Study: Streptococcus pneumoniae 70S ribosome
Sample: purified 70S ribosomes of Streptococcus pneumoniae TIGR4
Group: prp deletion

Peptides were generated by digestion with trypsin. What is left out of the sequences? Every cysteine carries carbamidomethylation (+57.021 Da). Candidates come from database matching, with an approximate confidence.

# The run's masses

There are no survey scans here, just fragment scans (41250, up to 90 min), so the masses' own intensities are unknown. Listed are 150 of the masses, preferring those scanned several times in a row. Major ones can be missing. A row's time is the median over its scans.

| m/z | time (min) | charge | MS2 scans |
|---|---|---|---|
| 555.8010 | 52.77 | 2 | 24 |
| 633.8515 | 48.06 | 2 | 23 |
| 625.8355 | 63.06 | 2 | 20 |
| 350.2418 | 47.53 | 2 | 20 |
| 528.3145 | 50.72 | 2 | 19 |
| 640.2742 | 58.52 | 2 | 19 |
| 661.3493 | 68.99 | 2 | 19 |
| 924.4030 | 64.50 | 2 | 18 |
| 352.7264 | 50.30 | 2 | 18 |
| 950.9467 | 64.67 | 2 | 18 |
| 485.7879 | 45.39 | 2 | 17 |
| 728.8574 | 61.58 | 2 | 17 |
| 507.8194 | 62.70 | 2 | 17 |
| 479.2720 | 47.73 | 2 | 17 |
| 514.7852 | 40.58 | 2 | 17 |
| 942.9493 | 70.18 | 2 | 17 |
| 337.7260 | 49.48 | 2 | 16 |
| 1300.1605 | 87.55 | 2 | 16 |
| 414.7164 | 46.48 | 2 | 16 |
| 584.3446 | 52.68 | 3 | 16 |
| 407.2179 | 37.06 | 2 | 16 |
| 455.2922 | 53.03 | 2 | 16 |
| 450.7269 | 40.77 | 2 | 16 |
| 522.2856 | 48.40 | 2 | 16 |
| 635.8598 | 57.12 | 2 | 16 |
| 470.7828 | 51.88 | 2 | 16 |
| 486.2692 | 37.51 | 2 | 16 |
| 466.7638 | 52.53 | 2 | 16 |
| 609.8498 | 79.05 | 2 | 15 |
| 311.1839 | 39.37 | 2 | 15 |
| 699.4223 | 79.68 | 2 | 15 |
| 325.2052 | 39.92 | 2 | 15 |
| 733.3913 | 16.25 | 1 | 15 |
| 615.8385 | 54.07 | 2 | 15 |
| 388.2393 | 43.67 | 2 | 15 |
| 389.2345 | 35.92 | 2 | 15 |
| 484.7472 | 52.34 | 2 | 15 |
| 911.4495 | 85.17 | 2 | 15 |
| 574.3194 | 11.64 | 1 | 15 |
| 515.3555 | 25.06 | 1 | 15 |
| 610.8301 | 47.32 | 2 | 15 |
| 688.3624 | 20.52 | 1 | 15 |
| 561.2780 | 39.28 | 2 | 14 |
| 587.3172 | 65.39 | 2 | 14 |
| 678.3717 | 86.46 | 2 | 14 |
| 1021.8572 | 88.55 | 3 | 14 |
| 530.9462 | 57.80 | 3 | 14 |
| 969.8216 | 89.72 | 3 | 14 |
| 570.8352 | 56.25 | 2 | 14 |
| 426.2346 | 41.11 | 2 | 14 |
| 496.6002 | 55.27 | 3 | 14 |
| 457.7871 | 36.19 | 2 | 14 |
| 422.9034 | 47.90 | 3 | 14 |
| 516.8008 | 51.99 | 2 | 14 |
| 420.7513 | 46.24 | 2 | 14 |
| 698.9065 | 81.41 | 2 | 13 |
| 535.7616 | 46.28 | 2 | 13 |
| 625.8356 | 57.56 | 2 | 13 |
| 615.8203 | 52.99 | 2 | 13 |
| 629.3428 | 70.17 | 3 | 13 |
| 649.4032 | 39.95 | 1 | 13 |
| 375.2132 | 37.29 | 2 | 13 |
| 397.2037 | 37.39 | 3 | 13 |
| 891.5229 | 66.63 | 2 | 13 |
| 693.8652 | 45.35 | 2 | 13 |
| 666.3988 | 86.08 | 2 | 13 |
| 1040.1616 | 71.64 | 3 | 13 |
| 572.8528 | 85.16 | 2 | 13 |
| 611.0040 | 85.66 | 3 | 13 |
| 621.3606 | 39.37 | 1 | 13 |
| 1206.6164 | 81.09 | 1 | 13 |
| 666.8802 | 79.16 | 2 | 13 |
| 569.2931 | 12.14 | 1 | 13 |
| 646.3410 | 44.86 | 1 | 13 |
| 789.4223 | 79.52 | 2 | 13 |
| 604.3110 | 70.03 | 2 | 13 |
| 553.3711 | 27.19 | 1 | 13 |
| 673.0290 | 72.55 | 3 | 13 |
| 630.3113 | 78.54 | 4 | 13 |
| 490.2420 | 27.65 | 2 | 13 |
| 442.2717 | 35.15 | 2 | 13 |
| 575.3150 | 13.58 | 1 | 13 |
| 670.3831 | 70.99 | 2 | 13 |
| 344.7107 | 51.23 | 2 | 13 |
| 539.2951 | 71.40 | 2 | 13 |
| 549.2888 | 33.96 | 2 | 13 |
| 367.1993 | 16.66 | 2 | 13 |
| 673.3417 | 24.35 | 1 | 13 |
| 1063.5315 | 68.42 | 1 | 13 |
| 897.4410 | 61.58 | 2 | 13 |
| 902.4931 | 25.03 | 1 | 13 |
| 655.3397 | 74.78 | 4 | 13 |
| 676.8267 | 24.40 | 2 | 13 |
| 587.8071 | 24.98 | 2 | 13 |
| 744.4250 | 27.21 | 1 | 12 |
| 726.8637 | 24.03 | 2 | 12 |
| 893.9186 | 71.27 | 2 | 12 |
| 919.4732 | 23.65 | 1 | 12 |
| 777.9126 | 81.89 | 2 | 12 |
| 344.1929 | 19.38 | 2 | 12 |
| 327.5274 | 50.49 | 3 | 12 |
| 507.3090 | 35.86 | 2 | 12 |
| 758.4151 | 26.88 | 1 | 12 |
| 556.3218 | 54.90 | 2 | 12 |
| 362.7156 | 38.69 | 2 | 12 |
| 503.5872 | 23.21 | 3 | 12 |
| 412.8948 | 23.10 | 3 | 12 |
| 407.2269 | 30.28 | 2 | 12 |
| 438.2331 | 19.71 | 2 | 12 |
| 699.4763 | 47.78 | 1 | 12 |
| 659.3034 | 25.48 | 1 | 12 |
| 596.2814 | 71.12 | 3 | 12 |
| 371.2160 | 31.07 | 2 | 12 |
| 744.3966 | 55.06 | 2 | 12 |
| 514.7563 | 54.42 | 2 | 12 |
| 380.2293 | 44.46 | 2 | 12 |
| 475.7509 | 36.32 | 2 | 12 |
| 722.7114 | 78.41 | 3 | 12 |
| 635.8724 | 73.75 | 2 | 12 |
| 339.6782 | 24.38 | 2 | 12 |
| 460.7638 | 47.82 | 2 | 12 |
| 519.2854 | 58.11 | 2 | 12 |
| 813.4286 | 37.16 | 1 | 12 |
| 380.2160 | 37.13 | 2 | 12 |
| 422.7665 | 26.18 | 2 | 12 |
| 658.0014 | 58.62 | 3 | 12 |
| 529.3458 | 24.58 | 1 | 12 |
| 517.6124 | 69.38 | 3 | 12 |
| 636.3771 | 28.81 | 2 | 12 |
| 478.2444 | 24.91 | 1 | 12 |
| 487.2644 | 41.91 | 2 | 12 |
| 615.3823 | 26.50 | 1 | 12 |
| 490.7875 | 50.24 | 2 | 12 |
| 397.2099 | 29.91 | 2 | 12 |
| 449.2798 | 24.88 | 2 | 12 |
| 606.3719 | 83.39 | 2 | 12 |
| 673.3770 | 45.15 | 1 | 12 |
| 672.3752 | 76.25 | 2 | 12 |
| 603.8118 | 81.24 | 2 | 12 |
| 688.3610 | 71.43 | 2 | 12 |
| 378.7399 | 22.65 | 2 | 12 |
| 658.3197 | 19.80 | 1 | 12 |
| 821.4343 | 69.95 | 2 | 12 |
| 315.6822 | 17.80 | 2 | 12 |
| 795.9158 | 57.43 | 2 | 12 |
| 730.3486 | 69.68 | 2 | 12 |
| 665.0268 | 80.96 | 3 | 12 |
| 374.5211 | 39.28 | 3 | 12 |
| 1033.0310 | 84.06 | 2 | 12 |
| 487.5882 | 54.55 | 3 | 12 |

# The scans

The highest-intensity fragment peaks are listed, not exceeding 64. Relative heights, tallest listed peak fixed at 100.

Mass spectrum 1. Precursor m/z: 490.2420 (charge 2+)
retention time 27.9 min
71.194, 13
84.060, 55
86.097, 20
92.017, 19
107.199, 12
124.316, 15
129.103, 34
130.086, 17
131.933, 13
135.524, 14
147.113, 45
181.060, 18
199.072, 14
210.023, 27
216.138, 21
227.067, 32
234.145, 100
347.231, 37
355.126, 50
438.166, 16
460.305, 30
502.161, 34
Assignment: EDQM[+15.9949]LLSK (very strong, 99%)
Source protein: ATP-dependent zinc metalloprotease FtsH (ftsH, O69076)
Peak annotations:
147.113	y1
234.145	y2
347.231	y3
460.305	y4
129.103	y1-H2O
130.086	y1-NH3
216.138	y2-H2O
227.067	b2-H2O
355.126	b3-H2O
502.161	b4-H2O
86.097	imm(L/I)

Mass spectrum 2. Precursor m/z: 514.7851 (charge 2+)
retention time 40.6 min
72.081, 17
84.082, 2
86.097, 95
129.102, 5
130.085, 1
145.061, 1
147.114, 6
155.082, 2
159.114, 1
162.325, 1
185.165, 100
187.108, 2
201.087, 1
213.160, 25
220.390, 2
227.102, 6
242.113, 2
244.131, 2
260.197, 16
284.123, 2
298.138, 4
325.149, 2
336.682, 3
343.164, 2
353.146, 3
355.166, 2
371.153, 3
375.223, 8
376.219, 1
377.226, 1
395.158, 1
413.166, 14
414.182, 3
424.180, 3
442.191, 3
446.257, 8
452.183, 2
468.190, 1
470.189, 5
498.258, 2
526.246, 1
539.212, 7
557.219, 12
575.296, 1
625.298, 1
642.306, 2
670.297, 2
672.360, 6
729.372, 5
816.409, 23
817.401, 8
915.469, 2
Assignment: IVSGPEADIK (very strong, 99%)
Source protein: Large ribosomal subunit protein uL2 (rplB, Q97SV2)
Peak annotations:
147.114	y1
260.197	y2
375.223	y3
446.257	y4
575.296	y5
672.360	y6
336.682	y6^2+
729.372	y7
816.409	y8
915.469	y9
213.160	b2
129.102	y1-H2O
130.085	y1-NH3
185.165	a2
145.061	internal SG
155.082	internal GP
159.114	internal VS-CO
187.108	internal VS
201.087	internal EA
227.102	internal PE
242.113	internal SGP
244.131	internal VSG
284.123	internal GPE
298.138	internal PEA
371.153	internal SGPE
413.166	internal PEAD
526.246	internal PEADI
72.081	imm(V)
84.082	imm(K-NH3)
86.097	imm(L/I)

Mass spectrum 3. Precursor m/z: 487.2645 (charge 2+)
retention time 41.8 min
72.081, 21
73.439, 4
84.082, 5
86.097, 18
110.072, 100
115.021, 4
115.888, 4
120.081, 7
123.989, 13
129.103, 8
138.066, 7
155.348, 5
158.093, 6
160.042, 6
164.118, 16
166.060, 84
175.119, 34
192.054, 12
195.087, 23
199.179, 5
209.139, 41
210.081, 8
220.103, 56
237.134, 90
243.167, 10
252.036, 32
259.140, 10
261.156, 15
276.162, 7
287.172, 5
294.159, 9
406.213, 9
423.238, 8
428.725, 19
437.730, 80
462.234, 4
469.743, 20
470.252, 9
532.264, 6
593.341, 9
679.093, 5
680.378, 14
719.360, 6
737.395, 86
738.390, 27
Assignment: VHGSGLFTR (very strong, 99%)
Source protein: Polyribonucleotide nucleotidyltransferase (pnp, Q97S28)
Peak annotations:
175.119	y1
423.238	y3
593.341	y5
680.378	y6
737.395	y7
437.730	y8^2+
237.134	b2
294.159	b3
158.093	y1-NH3
259.140	y2-NH3
406.213	y3-NH3
428.725	y8-H2O^2+
209.139	a2
195.087	internal HG
72.081	imm(V)
86.097	imm(L/I)
110.072	imm(H)
120.081	imm(F)

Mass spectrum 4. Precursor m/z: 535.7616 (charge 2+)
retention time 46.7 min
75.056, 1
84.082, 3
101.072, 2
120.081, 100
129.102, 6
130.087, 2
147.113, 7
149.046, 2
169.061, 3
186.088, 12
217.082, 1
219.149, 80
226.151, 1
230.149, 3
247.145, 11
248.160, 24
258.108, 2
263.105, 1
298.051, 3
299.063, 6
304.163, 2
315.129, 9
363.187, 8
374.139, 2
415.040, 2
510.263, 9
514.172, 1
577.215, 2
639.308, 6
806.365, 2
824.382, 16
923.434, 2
Assignment: FVGQEFDTK (very strong, 99%)
Source protein: Small ribosomal subunit protein bS1 (rpsA, Q8CWR9)
Peak annotations:
147.113	y1
248.160	y2
363.187	y3
510.263	y4
639.308	y5
824.382	y7
923.434	y8
247.145	b2
304.163	b3
129.102	y1-H2O
130.087	y1-NH3
230.149	y2-H2O
806.365	y7-H2O
219.149	a2
186.088	internal GQ
217.082	internal DT
258.108	internal QE
315.129	internal GQE
84.082	imm(K-NH3)
101.072	imm(Q)
120.081	imm(F)

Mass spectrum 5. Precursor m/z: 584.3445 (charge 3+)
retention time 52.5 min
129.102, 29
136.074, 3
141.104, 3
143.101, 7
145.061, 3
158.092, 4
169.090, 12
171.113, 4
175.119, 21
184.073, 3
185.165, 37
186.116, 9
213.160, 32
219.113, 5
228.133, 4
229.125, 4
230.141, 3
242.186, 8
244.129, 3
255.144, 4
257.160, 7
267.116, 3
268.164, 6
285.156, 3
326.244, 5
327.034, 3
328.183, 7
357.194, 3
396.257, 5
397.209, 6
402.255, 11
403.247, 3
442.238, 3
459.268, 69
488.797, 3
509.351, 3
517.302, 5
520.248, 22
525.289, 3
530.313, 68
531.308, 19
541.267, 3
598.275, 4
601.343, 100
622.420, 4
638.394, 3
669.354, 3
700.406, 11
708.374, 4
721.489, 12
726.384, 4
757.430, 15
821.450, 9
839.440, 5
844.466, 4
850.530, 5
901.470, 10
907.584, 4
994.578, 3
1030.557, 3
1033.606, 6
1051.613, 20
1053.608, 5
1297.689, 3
Assignment: VLLKPAVEGSGVAAGGAVR (very strong, 99%)
Source protein: Small ribosomal subunit protein uS5 (rpsE, P66581)
Peak annotations:
175.119	y1
459.268	y5
230.141	y5^2+
530.313	y6
601.343	y7
700.406	y8
757.430	y9
844.466	y10
901.470	y11
1297.689	y15
213.160	b2
326.244	b3
622.420	b6
721.489	b7
850.530	b8
994.578	b10
1051.613	b11
158.092	y1-NH3
257.160	y2-NH3
442.238	y5-NH3
488.797	b10-H2O^2+
1033.606	b11-H2O
517.302	b11-H2O^2+
185.165	a2
145.061	internal GS
171.113	internal AV
228.133	internal GVA
242.186	internal LK
244.129	internal SGV
268.164	internal PAV
285.156	internal GGAV
396.257	internal KPAV
397.209	internal PAVE

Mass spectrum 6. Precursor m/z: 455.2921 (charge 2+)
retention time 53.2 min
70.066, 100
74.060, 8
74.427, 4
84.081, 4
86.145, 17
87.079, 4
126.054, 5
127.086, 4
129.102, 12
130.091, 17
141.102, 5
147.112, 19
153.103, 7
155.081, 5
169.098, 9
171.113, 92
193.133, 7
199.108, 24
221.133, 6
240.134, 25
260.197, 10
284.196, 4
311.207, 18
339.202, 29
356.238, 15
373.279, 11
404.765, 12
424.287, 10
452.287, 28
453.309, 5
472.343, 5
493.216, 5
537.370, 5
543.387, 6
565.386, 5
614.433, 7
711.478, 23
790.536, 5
Assignment: TPPAAVLLK (very strong, 99%)
Source protein: Large ribosomal subunit protein uL11 (rplK, Q97RZ6)
Peak annotations:
147.112	y1
260.197	y2
373.279	y3
472.343	y4
543.387	y5
614.433	y6
711.478	y7
356.238	y7^2+
404.765	y8^2+
199.108	b2
129.102	y1-H2O
74.060	a1
171.113	a2
141.102	internal PA-CO
169.098	internal PA
240.134	internal PAA
284.196	internal AVL
339.202	internal PAAV
452.287	internal PAAVL
70.066	imm(P)
84.081	imm(K-NH3)

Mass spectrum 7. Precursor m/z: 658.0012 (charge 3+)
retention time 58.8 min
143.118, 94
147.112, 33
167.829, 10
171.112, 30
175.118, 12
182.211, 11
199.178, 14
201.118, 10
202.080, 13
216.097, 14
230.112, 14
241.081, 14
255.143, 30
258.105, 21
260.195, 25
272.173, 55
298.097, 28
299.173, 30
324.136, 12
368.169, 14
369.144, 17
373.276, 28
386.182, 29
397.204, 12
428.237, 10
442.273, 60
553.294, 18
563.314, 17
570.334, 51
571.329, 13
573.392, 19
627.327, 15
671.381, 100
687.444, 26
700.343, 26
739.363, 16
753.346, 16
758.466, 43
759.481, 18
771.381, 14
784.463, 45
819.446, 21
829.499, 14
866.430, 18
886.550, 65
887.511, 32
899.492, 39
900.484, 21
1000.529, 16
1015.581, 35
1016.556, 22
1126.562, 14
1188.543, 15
Assignment: TFHTGGVASNTDITQGLPR (very strong, 99%)
Source protein: DNA-directed RNA polymerase subunit beta' (rpoC, Q97NQ8)
Peak annotations:
175.118	y1
272.173	y2
442.273	y4
570.334	y5
671.381	y6
784.463	y7
899.492	y8
1000.529	y9
386.182	b3
700.343	b7
771.381	b8
1188.543	b12
255.143	y2-NH3
368.169	b3-H2O
216.097	internal TGG
299.173	internal QGL

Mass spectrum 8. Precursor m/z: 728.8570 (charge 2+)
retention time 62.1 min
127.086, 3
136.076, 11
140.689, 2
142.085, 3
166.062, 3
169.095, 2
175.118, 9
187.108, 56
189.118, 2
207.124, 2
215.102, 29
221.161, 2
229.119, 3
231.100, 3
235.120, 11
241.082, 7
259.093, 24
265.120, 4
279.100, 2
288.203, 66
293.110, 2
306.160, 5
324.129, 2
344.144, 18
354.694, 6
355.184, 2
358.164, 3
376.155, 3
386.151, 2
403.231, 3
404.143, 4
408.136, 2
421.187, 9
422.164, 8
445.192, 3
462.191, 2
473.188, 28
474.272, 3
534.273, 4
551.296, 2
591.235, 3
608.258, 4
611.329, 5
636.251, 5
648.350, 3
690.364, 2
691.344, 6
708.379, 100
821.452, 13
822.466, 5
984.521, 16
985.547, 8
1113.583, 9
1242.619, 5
Assignment: DVEEYIPHADLR (very strong, 99%)
Source protein: Small ribosomal subunit protein uS9 (rpsI, Q97SN4)
Peak annotations:
175.118	y1
288.203	y2
403.231	y3
474.272	y4
611.329	y5
708.379	y6
354.694	y6^2+
821.452	y7
984.521	y8
1113.583	y9
1242.619	y10
215.102	b2
344.144	b3
473.188	b4
636.251	b5
690.364	y6-H2O
691.344	y6-NH3
187.108	a2
445.192	a4
608.258	a5
207.124	internal PH-CO
229.119	internal VE
231.100	internal EE-CO
235.120	internal PH
241.082	internal EE-H2O
259.093	internal EE
324.129	internal HAD
358.164	internal VEE
421.187	internal PHAD
136.076	imm(Y)

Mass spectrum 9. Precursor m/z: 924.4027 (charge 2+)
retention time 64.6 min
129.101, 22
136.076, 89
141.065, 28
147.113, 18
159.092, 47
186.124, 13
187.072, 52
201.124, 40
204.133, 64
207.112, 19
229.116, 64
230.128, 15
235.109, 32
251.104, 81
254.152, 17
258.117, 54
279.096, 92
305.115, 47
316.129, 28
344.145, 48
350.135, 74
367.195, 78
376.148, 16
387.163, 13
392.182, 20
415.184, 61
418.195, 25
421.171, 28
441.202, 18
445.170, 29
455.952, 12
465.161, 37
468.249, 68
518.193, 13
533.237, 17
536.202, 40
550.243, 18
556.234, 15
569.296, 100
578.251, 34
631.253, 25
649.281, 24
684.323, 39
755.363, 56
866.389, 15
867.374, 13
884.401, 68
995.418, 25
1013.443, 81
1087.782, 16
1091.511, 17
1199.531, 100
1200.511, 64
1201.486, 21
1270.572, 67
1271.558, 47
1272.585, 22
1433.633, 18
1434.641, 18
Assignment: ADIDYAWEEADTTYGK (very strong, 99%)
Source protein: Small ribosomal subunit protein uS3 (rpsC, P0A4C3)
Peak annotations:
147.113	y1
204.133	y2
367.195	y3
468.249	y4
569.296	y5
684.323	y6
755.363	y7
884.401	y8
1013.443	y9
1199.531	y10
1270.572	y11
1433.633	y12
187.072	b2
415.184	b4
578.251	b5
649.281	b6
186.124	y2-H2O
866.389	y8-H2O
867.374	y8-NH3
995.418	y9-H2O
207.112	internal YA-CO
235.109	internal YA
316.129	internal WE
344.145	internal DID
350.135	internal DYA
392.182	internal IDY
136.076	imm(Y)
159.092	imm(W)
1434.641	y12 13C

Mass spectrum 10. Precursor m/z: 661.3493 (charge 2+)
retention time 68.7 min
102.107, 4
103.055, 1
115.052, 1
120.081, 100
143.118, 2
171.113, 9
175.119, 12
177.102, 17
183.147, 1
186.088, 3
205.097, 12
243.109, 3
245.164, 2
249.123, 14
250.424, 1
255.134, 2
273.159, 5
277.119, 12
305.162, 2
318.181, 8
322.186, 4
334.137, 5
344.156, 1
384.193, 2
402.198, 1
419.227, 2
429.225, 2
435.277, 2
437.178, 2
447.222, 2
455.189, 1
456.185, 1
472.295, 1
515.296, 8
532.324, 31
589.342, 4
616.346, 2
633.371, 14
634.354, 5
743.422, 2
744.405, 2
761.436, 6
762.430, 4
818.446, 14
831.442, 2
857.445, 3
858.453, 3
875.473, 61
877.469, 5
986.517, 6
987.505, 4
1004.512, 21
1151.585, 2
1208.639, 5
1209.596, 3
Assignment: LGFEGGQTPLFR (very strong, 99%)
Source protein: Large ribosomal subunit protein uL15 (rplO, Q97SU3)
Peak annotations:
175.119	y1
322.186	y2
435.277	y3
532.324	y4
633.371	y5
761.436	y6
818.446	y7
875.473	y8
1004.512	y9
1151.585	y10
171.113	b2
318.181	b3
447.222	b4
305.162	y2-NH3
515.296	y4-NH3
616.346	y5-NH3
743.422	y6-H2O
744.405	y6-NH3
858.453	y8-NH3
986.517	y9-H2O
143.118	a2
419.227	a4
115.052	internal GG
177.102	internal GF-CO
186.088	internal GQ
205.097	internal GF
243.109	internal GGQ
249.123	internal FE-CO
277.119	internal FE
334.137	internal GFE
344.156	internal GGQT
120.081	imm(F)

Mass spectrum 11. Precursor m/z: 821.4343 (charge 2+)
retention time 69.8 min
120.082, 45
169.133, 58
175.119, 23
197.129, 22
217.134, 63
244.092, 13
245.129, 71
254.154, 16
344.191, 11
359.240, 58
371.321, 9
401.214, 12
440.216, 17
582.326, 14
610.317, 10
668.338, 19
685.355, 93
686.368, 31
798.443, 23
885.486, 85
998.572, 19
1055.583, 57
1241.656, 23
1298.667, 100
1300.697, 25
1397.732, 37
Assignment: FPVGGEGISLPNDAIR (very strong, 99%)
Source protein: Riboflavin biosynthesis protein RibD (ribD, A0A0H2UN84)
Peak annotations:
175.119	y1
359.240	y3
685.355	y6
798.443	y7
885.486	y8
998.572	y9
1055.583	y10
1241.656	y12
1298.667	y13
1397.732	y14
245.129	b2
344.191	b3
401.214	b4
668.338	y6-NH3
217.134	a2
169.133	internal PV-CO
197.129	internal PV
244.092	internal GGE
440.216	internal LPND
120.082	imm(F)

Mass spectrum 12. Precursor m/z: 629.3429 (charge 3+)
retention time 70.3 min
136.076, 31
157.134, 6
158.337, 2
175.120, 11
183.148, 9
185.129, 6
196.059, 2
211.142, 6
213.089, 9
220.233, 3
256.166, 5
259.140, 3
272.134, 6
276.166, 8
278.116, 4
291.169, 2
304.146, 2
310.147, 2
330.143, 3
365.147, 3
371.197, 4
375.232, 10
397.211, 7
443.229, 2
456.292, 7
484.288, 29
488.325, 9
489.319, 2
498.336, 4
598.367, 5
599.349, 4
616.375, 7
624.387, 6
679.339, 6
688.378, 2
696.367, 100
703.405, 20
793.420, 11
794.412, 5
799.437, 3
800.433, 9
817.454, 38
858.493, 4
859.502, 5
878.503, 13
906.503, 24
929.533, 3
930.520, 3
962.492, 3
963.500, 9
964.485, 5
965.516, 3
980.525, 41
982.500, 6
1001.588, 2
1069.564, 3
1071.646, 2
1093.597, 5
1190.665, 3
Assignment: RDVLPDPLYNSQLVTR (very strong, 99%)
Source protein: Small ribosomal subunit protein uS7 (rpsG, Q8CWU6)
Peak annotations:
175.120	y1
276.166	y2
375.232	y3
488.325	y4
616.375	y5
703.405	y6
817.454	y7
980.525	y8
1093.597	y9
1190.665	y10
272.134	b2
371.197	b3
484.288	b4
291.169	b5^2+
696.367	b6
793.420	b7
397.211	b7^2+
906.503	b8
1069.564	b9
259.140	y2-NH3
598.367	y5-H2O
599.349	y5-NH3
799.437	y7-H2O
800.433	y7-NH3
962.492	y8-H2O
963.500	y8-NH3
679.339	b6-NH3
456.292	a4
878.503	a8
183.148	internal LP-CO
211.142	internal LP
278.116	internal YN
365.147	internal YNS
136.076	imm(Y)

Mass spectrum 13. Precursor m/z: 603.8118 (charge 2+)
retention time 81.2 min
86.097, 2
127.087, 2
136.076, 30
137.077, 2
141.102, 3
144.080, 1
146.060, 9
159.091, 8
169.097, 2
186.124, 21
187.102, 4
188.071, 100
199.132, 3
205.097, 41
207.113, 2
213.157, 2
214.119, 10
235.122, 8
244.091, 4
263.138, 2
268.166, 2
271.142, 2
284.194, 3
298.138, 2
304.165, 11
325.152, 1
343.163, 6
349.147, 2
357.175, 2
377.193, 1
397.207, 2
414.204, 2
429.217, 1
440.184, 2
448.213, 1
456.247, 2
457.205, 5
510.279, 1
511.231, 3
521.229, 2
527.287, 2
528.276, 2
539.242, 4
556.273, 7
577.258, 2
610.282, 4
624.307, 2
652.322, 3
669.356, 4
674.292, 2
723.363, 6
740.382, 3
Assignment: NVGGEVIAYVW (very strong, 99%)
Source protein: Small ribosomal subunit protein uS8 (rpsH, P66632)
Peak annotations:
205.097	y1
304.165	y2
214.119	b2
271.142	b3
457.205	b5
556.273	b6
669.356	b7
539.242	b6-NH3
652.322	b7-NH3
723.363	b8-NH3
186.124	a2
528.276	a6
244.091	internal GGE
263.138	internal YV
284.194	internal VIA
343.163	internal VGGE
86.097	imm(L/I)
136.076	imm(Y)
159.091	imm(W)
137.077	imm(Y) 13C

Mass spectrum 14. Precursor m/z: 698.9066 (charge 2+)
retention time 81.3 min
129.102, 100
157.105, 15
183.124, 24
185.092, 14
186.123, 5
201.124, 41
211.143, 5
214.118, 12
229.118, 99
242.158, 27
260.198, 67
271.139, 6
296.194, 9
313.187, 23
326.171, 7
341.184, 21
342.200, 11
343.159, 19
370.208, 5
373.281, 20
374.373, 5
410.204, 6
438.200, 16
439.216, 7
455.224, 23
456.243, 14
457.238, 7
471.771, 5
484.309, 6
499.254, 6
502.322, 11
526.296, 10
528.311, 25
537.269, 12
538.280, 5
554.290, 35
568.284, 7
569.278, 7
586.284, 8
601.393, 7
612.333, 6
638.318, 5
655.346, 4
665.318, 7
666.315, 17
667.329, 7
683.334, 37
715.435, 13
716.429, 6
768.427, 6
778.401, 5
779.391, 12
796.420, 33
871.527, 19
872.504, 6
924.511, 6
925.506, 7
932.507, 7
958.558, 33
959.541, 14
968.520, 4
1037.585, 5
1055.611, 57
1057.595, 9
Assignment: LDLPSGVNVEIKL (very strong, 99%)
Source protein: Small ribosomal subunit protein uS10 (rpsJ, P66339)
Peak annotations:
260.198	y2
373.281	y3
502.322	y4
601.393	y5
715.435	y6
871.527	y8
958.558	y9
1055.611	y10
528.311	y10^2+
229.118	b2
342.200	b3
796.420	b8
484.309	y4-H2O
779.391	b8-NH3
201.124	a2
768.427	a8
185.092	internal PS
186.123	internal VN-CO
211.143	internal LP
214.118	internal VN
271.139	internal GVN
313.187	internal VNV
326.171	internal DLP
341.184	internal PSGV
343.159	internal NVE
370.208	internal GVNV
455.224	internal PSGVN
456.243	internal NVEI
554.290	internal PSGVNV

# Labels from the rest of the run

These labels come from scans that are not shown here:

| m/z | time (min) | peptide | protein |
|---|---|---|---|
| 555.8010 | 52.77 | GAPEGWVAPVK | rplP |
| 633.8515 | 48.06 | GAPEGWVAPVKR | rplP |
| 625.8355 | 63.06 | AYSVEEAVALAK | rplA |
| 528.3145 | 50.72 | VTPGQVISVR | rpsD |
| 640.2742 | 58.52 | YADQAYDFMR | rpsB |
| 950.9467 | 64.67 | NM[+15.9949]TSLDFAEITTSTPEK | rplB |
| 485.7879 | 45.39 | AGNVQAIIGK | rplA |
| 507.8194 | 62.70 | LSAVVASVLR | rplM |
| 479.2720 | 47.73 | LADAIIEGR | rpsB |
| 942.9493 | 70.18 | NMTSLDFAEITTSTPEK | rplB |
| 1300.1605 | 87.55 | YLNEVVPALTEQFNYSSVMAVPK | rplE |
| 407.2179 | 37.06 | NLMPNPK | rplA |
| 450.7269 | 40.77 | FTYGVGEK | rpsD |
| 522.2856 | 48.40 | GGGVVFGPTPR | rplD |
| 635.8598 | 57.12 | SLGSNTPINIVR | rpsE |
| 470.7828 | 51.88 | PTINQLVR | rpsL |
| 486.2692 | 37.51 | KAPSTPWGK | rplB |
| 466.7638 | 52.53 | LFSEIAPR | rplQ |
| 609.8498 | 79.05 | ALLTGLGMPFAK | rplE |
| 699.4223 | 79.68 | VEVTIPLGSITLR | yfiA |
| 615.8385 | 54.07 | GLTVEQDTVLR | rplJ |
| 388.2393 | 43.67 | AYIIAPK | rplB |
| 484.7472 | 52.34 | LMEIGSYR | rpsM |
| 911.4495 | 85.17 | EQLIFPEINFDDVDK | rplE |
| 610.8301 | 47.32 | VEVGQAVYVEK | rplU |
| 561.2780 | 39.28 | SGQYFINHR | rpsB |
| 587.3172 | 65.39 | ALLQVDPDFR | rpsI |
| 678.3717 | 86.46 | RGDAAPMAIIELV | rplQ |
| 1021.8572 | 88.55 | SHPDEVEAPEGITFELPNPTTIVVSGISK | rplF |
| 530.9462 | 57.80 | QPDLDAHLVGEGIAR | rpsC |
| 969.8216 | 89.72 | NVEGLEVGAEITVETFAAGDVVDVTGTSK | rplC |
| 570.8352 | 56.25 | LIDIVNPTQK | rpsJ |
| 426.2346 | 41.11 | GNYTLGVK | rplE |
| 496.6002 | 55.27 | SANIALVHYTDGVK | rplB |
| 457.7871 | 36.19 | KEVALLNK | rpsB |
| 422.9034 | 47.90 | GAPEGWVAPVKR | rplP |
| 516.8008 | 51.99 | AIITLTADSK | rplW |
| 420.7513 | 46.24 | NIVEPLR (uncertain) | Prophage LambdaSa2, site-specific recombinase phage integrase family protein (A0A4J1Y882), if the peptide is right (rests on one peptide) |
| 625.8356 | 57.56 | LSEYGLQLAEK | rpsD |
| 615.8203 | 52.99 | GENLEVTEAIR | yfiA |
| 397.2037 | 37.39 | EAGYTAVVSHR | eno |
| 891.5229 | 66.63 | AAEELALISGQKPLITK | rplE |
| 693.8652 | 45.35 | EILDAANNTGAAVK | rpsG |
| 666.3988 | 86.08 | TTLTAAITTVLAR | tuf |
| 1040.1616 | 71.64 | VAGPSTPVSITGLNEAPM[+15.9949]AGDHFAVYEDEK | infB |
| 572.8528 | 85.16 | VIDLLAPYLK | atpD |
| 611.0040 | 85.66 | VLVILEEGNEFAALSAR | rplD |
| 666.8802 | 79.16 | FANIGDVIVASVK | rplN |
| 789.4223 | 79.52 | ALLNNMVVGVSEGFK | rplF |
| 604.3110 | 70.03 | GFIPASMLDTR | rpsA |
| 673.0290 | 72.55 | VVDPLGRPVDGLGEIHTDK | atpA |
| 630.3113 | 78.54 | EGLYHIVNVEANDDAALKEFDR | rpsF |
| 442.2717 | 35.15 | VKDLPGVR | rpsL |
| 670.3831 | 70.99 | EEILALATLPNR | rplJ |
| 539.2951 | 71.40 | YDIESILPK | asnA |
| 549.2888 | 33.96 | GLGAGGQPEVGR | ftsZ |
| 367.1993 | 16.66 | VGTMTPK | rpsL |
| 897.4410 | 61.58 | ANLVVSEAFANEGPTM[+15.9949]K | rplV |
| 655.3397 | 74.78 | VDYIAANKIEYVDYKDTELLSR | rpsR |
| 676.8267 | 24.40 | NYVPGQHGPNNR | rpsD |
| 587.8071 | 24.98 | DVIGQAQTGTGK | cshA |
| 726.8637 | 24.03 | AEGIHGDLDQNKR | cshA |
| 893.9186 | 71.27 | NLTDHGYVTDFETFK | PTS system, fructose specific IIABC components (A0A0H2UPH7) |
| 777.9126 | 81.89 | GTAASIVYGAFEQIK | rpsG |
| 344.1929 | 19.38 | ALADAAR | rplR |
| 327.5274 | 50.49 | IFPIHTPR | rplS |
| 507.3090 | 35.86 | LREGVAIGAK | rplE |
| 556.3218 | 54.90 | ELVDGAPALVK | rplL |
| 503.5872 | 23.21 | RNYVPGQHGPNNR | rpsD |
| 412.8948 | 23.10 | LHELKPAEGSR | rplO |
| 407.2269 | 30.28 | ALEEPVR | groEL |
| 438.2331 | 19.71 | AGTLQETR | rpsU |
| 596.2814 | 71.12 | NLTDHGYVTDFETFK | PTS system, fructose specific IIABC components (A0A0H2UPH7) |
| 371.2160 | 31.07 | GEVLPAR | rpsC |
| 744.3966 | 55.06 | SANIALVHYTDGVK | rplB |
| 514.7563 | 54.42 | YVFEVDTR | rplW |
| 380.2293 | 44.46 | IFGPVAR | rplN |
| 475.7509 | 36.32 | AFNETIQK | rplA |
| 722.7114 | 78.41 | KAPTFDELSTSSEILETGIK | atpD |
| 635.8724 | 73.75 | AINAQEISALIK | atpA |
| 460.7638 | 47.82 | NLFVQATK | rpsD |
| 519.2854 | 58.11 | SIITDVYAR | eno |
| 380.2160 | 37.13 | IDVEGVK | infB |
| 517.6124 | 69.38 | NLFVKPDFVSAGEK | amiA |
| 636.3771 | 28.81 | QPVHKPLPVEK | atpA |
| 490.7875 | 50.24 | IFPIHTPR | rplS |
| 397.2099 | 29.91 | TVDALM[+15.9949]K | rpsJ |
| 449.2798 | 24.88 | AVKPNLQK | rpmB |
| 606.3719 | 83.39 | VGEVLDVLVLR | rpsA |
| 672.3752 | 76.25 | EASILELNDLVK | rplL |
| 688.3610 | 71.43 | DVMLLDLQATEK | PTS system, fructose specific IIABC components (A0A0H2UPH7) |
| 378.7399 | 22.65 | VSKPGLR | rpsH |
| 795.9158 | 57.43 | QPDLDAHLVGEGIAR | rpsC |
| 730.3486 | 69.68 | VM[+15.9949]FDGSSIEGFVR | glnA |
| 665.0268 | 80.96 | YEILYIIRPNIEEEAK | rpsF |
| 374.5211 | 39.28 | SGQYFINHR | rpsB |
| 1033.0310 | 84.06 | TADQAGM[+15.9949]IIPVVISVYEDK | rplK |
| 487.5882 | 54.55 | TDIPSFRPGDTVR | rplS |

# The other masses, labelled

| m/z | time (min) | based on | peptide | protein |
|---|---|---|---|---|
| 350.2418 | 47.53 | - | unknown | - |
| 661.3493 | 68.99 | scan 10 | LGFEGGQTPLFR | rplO |
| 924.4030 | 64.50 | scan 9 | ADIDYAWEEADTTYGK | rpsC |
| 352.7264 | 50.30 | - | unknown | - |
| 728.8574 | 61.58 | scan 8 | DVEEYIPHADLR | rpsI |
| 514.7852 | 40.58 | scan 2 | IVSGPEADIK | rplB |
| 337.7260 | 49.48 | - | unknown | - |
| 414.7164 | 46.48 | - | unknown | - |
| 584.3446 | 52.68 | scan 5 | VLLKPAVEGSGVAAGGAVR | rpsE |
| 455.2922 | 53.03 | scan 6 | TPPAAVLLK | rplK |
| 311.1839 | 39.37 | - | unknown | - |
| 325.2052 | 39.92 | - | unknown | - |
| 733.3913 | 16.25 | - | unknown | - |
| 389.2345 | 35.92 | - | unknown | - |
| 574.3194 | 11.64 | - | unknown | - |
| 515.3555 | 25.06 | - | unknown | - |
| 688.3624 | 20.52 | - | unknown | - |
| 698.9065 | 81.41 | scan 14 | LDLPSGVNVEIKL | rpsJ |
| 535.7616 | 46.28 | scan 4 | FVGQEFDTK | rpsA |
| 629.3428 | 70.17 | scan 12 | RDVLPDPLYNSQLVTR | rpsG |
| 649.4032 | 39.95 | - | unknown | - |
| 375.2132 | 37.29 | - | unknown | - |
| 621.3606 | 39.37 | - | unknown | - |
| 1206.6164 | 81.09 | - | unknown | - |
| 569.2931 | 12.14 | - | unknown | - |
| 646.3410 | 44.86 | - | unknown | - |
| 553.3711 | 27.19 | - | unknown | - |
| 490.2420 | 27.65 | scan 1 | EDQM[+15.9949]LLSK | ftsH |
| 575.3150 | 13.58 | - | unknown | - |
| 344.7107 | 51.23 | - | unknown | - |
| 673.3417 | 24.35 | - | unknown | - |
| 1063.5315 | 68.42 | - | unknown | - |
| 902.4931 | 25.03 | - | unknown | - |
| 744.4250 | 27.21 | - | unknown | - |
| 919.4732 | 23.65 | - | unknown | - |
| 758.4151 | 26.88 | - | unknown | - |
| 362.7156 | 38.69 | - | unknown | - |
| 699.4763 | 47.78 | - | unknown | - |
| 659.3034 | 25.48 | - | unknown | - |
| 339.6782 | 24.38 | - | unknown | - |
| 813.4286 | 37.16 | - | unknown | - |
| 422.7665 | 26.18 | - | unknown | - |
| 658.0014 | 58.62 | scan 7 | TFHTGGVASNTDITQGLPR | rpoC |
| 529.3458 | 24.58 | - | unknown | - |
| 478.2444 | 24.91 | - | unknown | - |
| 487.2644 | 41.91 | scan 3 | VHGSGLFTR | pnp |
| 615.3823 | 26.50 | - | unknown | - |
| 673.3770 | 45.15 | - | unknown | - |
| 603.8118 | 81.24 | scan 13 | NVGGEVIAYVW | rpsH |
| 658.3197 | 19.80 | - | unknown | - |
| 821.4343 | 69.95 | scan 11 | FPVGGEGISLPNDAIR | ribD |
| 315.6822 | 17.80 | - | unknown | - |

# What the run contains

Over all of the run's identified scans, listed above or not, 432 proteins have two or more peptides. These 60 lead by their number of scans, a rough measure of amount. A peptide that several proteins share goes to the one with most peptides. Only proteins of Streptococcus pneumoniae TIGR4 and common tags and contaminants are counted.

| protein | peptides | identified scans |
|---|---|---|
| Enolase (eno, Q97QS2) | 31 | 690 |
| Large ribosomal subunit protein uL5 (rplE, Q97SV1) | 18 | 683 |
| Large ribosomal subunit protein uL2 (rplB, Q97SV2) | 27 | 498 |
| DNA-directed RNA polymerase subunit beta' (rpoC, Q97NQ8) | 70 | 453 |
| Small ribosomal subunit protein uS2 (rpsB, Q97N56) | 20 | 441 |
| Translation initiation factor IF-2 (infB, Q97S57) | 50 | 406 |
| Small ribosomal subunit protein uS4 (rpsD, P66565) | 21 | 404 |
| Large ribosomal subunit protein uL1 (rplA, P66095) | 14 | 387 |
| Glutamine synthetase (glnA, A0A0H2UNQ5) | 26 | 380 |
| Large ribosomal subunit protein uL4 (rplD, Q97SV4) | 10 | 335 |
| Small ribosomal subunit protein uS5 (rpsE, P66581) | 17 | 318 |
| Elongation factor Tu (tuf, P64030) | 24 | 303 |
| Large ribosomal subunit protein uL3 (rplC, Q97SV5) | 14 | 295 |
| Large ribosomal subunit protein bL17 (rplQ, Q97ST6) | 10 | 264 |
| Small ribosomal subunit protein uS3 (rpsC, P0A4C3) | 13 | 258 |
| Large ribosomal subunit protein uL6 (rplF, Q97SU7) | 14 | 257 |
| Small ribosomal subunit protein uS12 (rpsL, P0A4A7) | 16 | 256 |
| Large ribosomal subunit protein uL22 (rplV, P61182) | 14 | 254 |
| Chaperonin GroEL (groEL, P0A335) | 30 | 252 |
| DEAD-box ATP-dependent RNA helicase CshA (cshA, P0A4D7) | 28 | 245 |
| ATP synthase subunit beta (atpD, Q97PT6) | 25 | 245 |
| Large ribosomal subunit protein uL10 (rplJ, P66050) | 18 | 230 |
| Large ribosomal subunit protein uL14 (rplN, P0A473) | 14 | 229 |
| Small ribosomal subunit protein uS7 (rpsG, Q8CWU6) | 18 | 226 |
| Polyribonucleotide nucleotidyltransferase (pnp, Q97S28) | 36 | 225 |
| Protein translocase subunit SecA 1 (secA1, Q97PD6) | 38 | 218 |
| Large ribosomal subunit protein bL12 (rplL, P0A471) | 10 | 217 |
| Large ribosomal subunit protein bL19 (rplS, Q97QC6) | 15 | 214 |
| Small ribosomal subunit protein bS1 (rpsA, Q8CWR9) | 23 | 213 |
| ATP synthase subunit alpha (atpA, Q97PT4) | 19 | 210 |
| Large ribosomal subunit protein uL13 (rplM, A0A0H2UNF0) | 11 | 210 |
| Small ribosomal subunit protein uS13 (rpsM, P66392) | 19 | 196 |
| PTS system, fructose specific IIABC components (SP_0877, A0A0H2UPH7) | 19 | 195 |
| Small ribosomal subunit protein uS8 (rpsH, P66632) | 15 | 191 |
| Oligopeptide-binding protein AmiA (amiA, P18791) | 29 | 185 |
| Large ribosomal subunit protein uL16 (rplP, P0A475) | 6 | 181 |
| Endolytic murein transglycosylase (mltG, Q8CYJ8) | 24 | 180 |
| Amino acid ABC transporter, amino acid-binding protein/permease protein (SP_1241, A0A0H2UQ91) | 29 | 173 |
| Large ribosomal subunit protein uL15 (rplO, Q97SU3) | 8 | 171 |
| ATP-dependent zinc metalloprotease FtsH (ftsH, O69076) | 30 | 163 |
| Small ribosomal subunit protein uS17 (rpsQ, P0A4B3) | 12 | 153 |
| Small ribosomal subunit protein uS11 (rpsK, P66359) | 8 | 151 |
| Ribonuclease R (rnr, A0A0H2UPW1) | 28 | 150 |
| Lipoprotein (SP_0845, A0A0H2UPF3) | 22 | 142 |
| Large ribosomal subunit protein uL23 (rplW, Q97SV3) | 10 | 142 |
| Serine/threonine-protein kinase StkP (stkP, Q97PA9) | 33 | 135 |
| Oligopeptide-binding protein AliA (aliA, P35592) | 36 | 134 |
| Large ribosomal subunit protein uL30 (rpmD, Q97SU4) | 7 | 134 |
| DEAD-box ATP-dependent RNA helicase CshB (cshB, A0A0H2UPE7) | 24 | 131 |
| Small ribosomal subunit protein uS9 (rpsI, Q97SN4) | 13 | 131 |
| Large ribosomal subunit protein uL11 (rplK, Q97RZ6) | 10 | 131 |
| Elongation factor G (fusA, P64022) | 31 | 129 |
| Pneumococcal surface protein A (pspA, A0A0H2UMZ8) | 29 | 129 |
| Aspartate--ammonia ligase (asnA, Q97NQ0) | 19 | 129 |
| Small ribosomal subunit protein bS6 (rpsF, P66602) | 8 | 129 |
| P-type Ca(2+) transporter (SP_1551, A0A0H2UQU8) | 32 | 127 |
| Small ribosomal subunit protein bS18 (rpsR, P66472) | 13 | 124 |
| Cell division protein FtsZ (ftsZ, A0A0H2UR32) | 18 | 121 |
| Ribonuclease Y (rny, P67282) | 27 | 119 |
| Ribosome hibernation promoting factor (yfiA, A0A0H2US65) | 10 | 118 |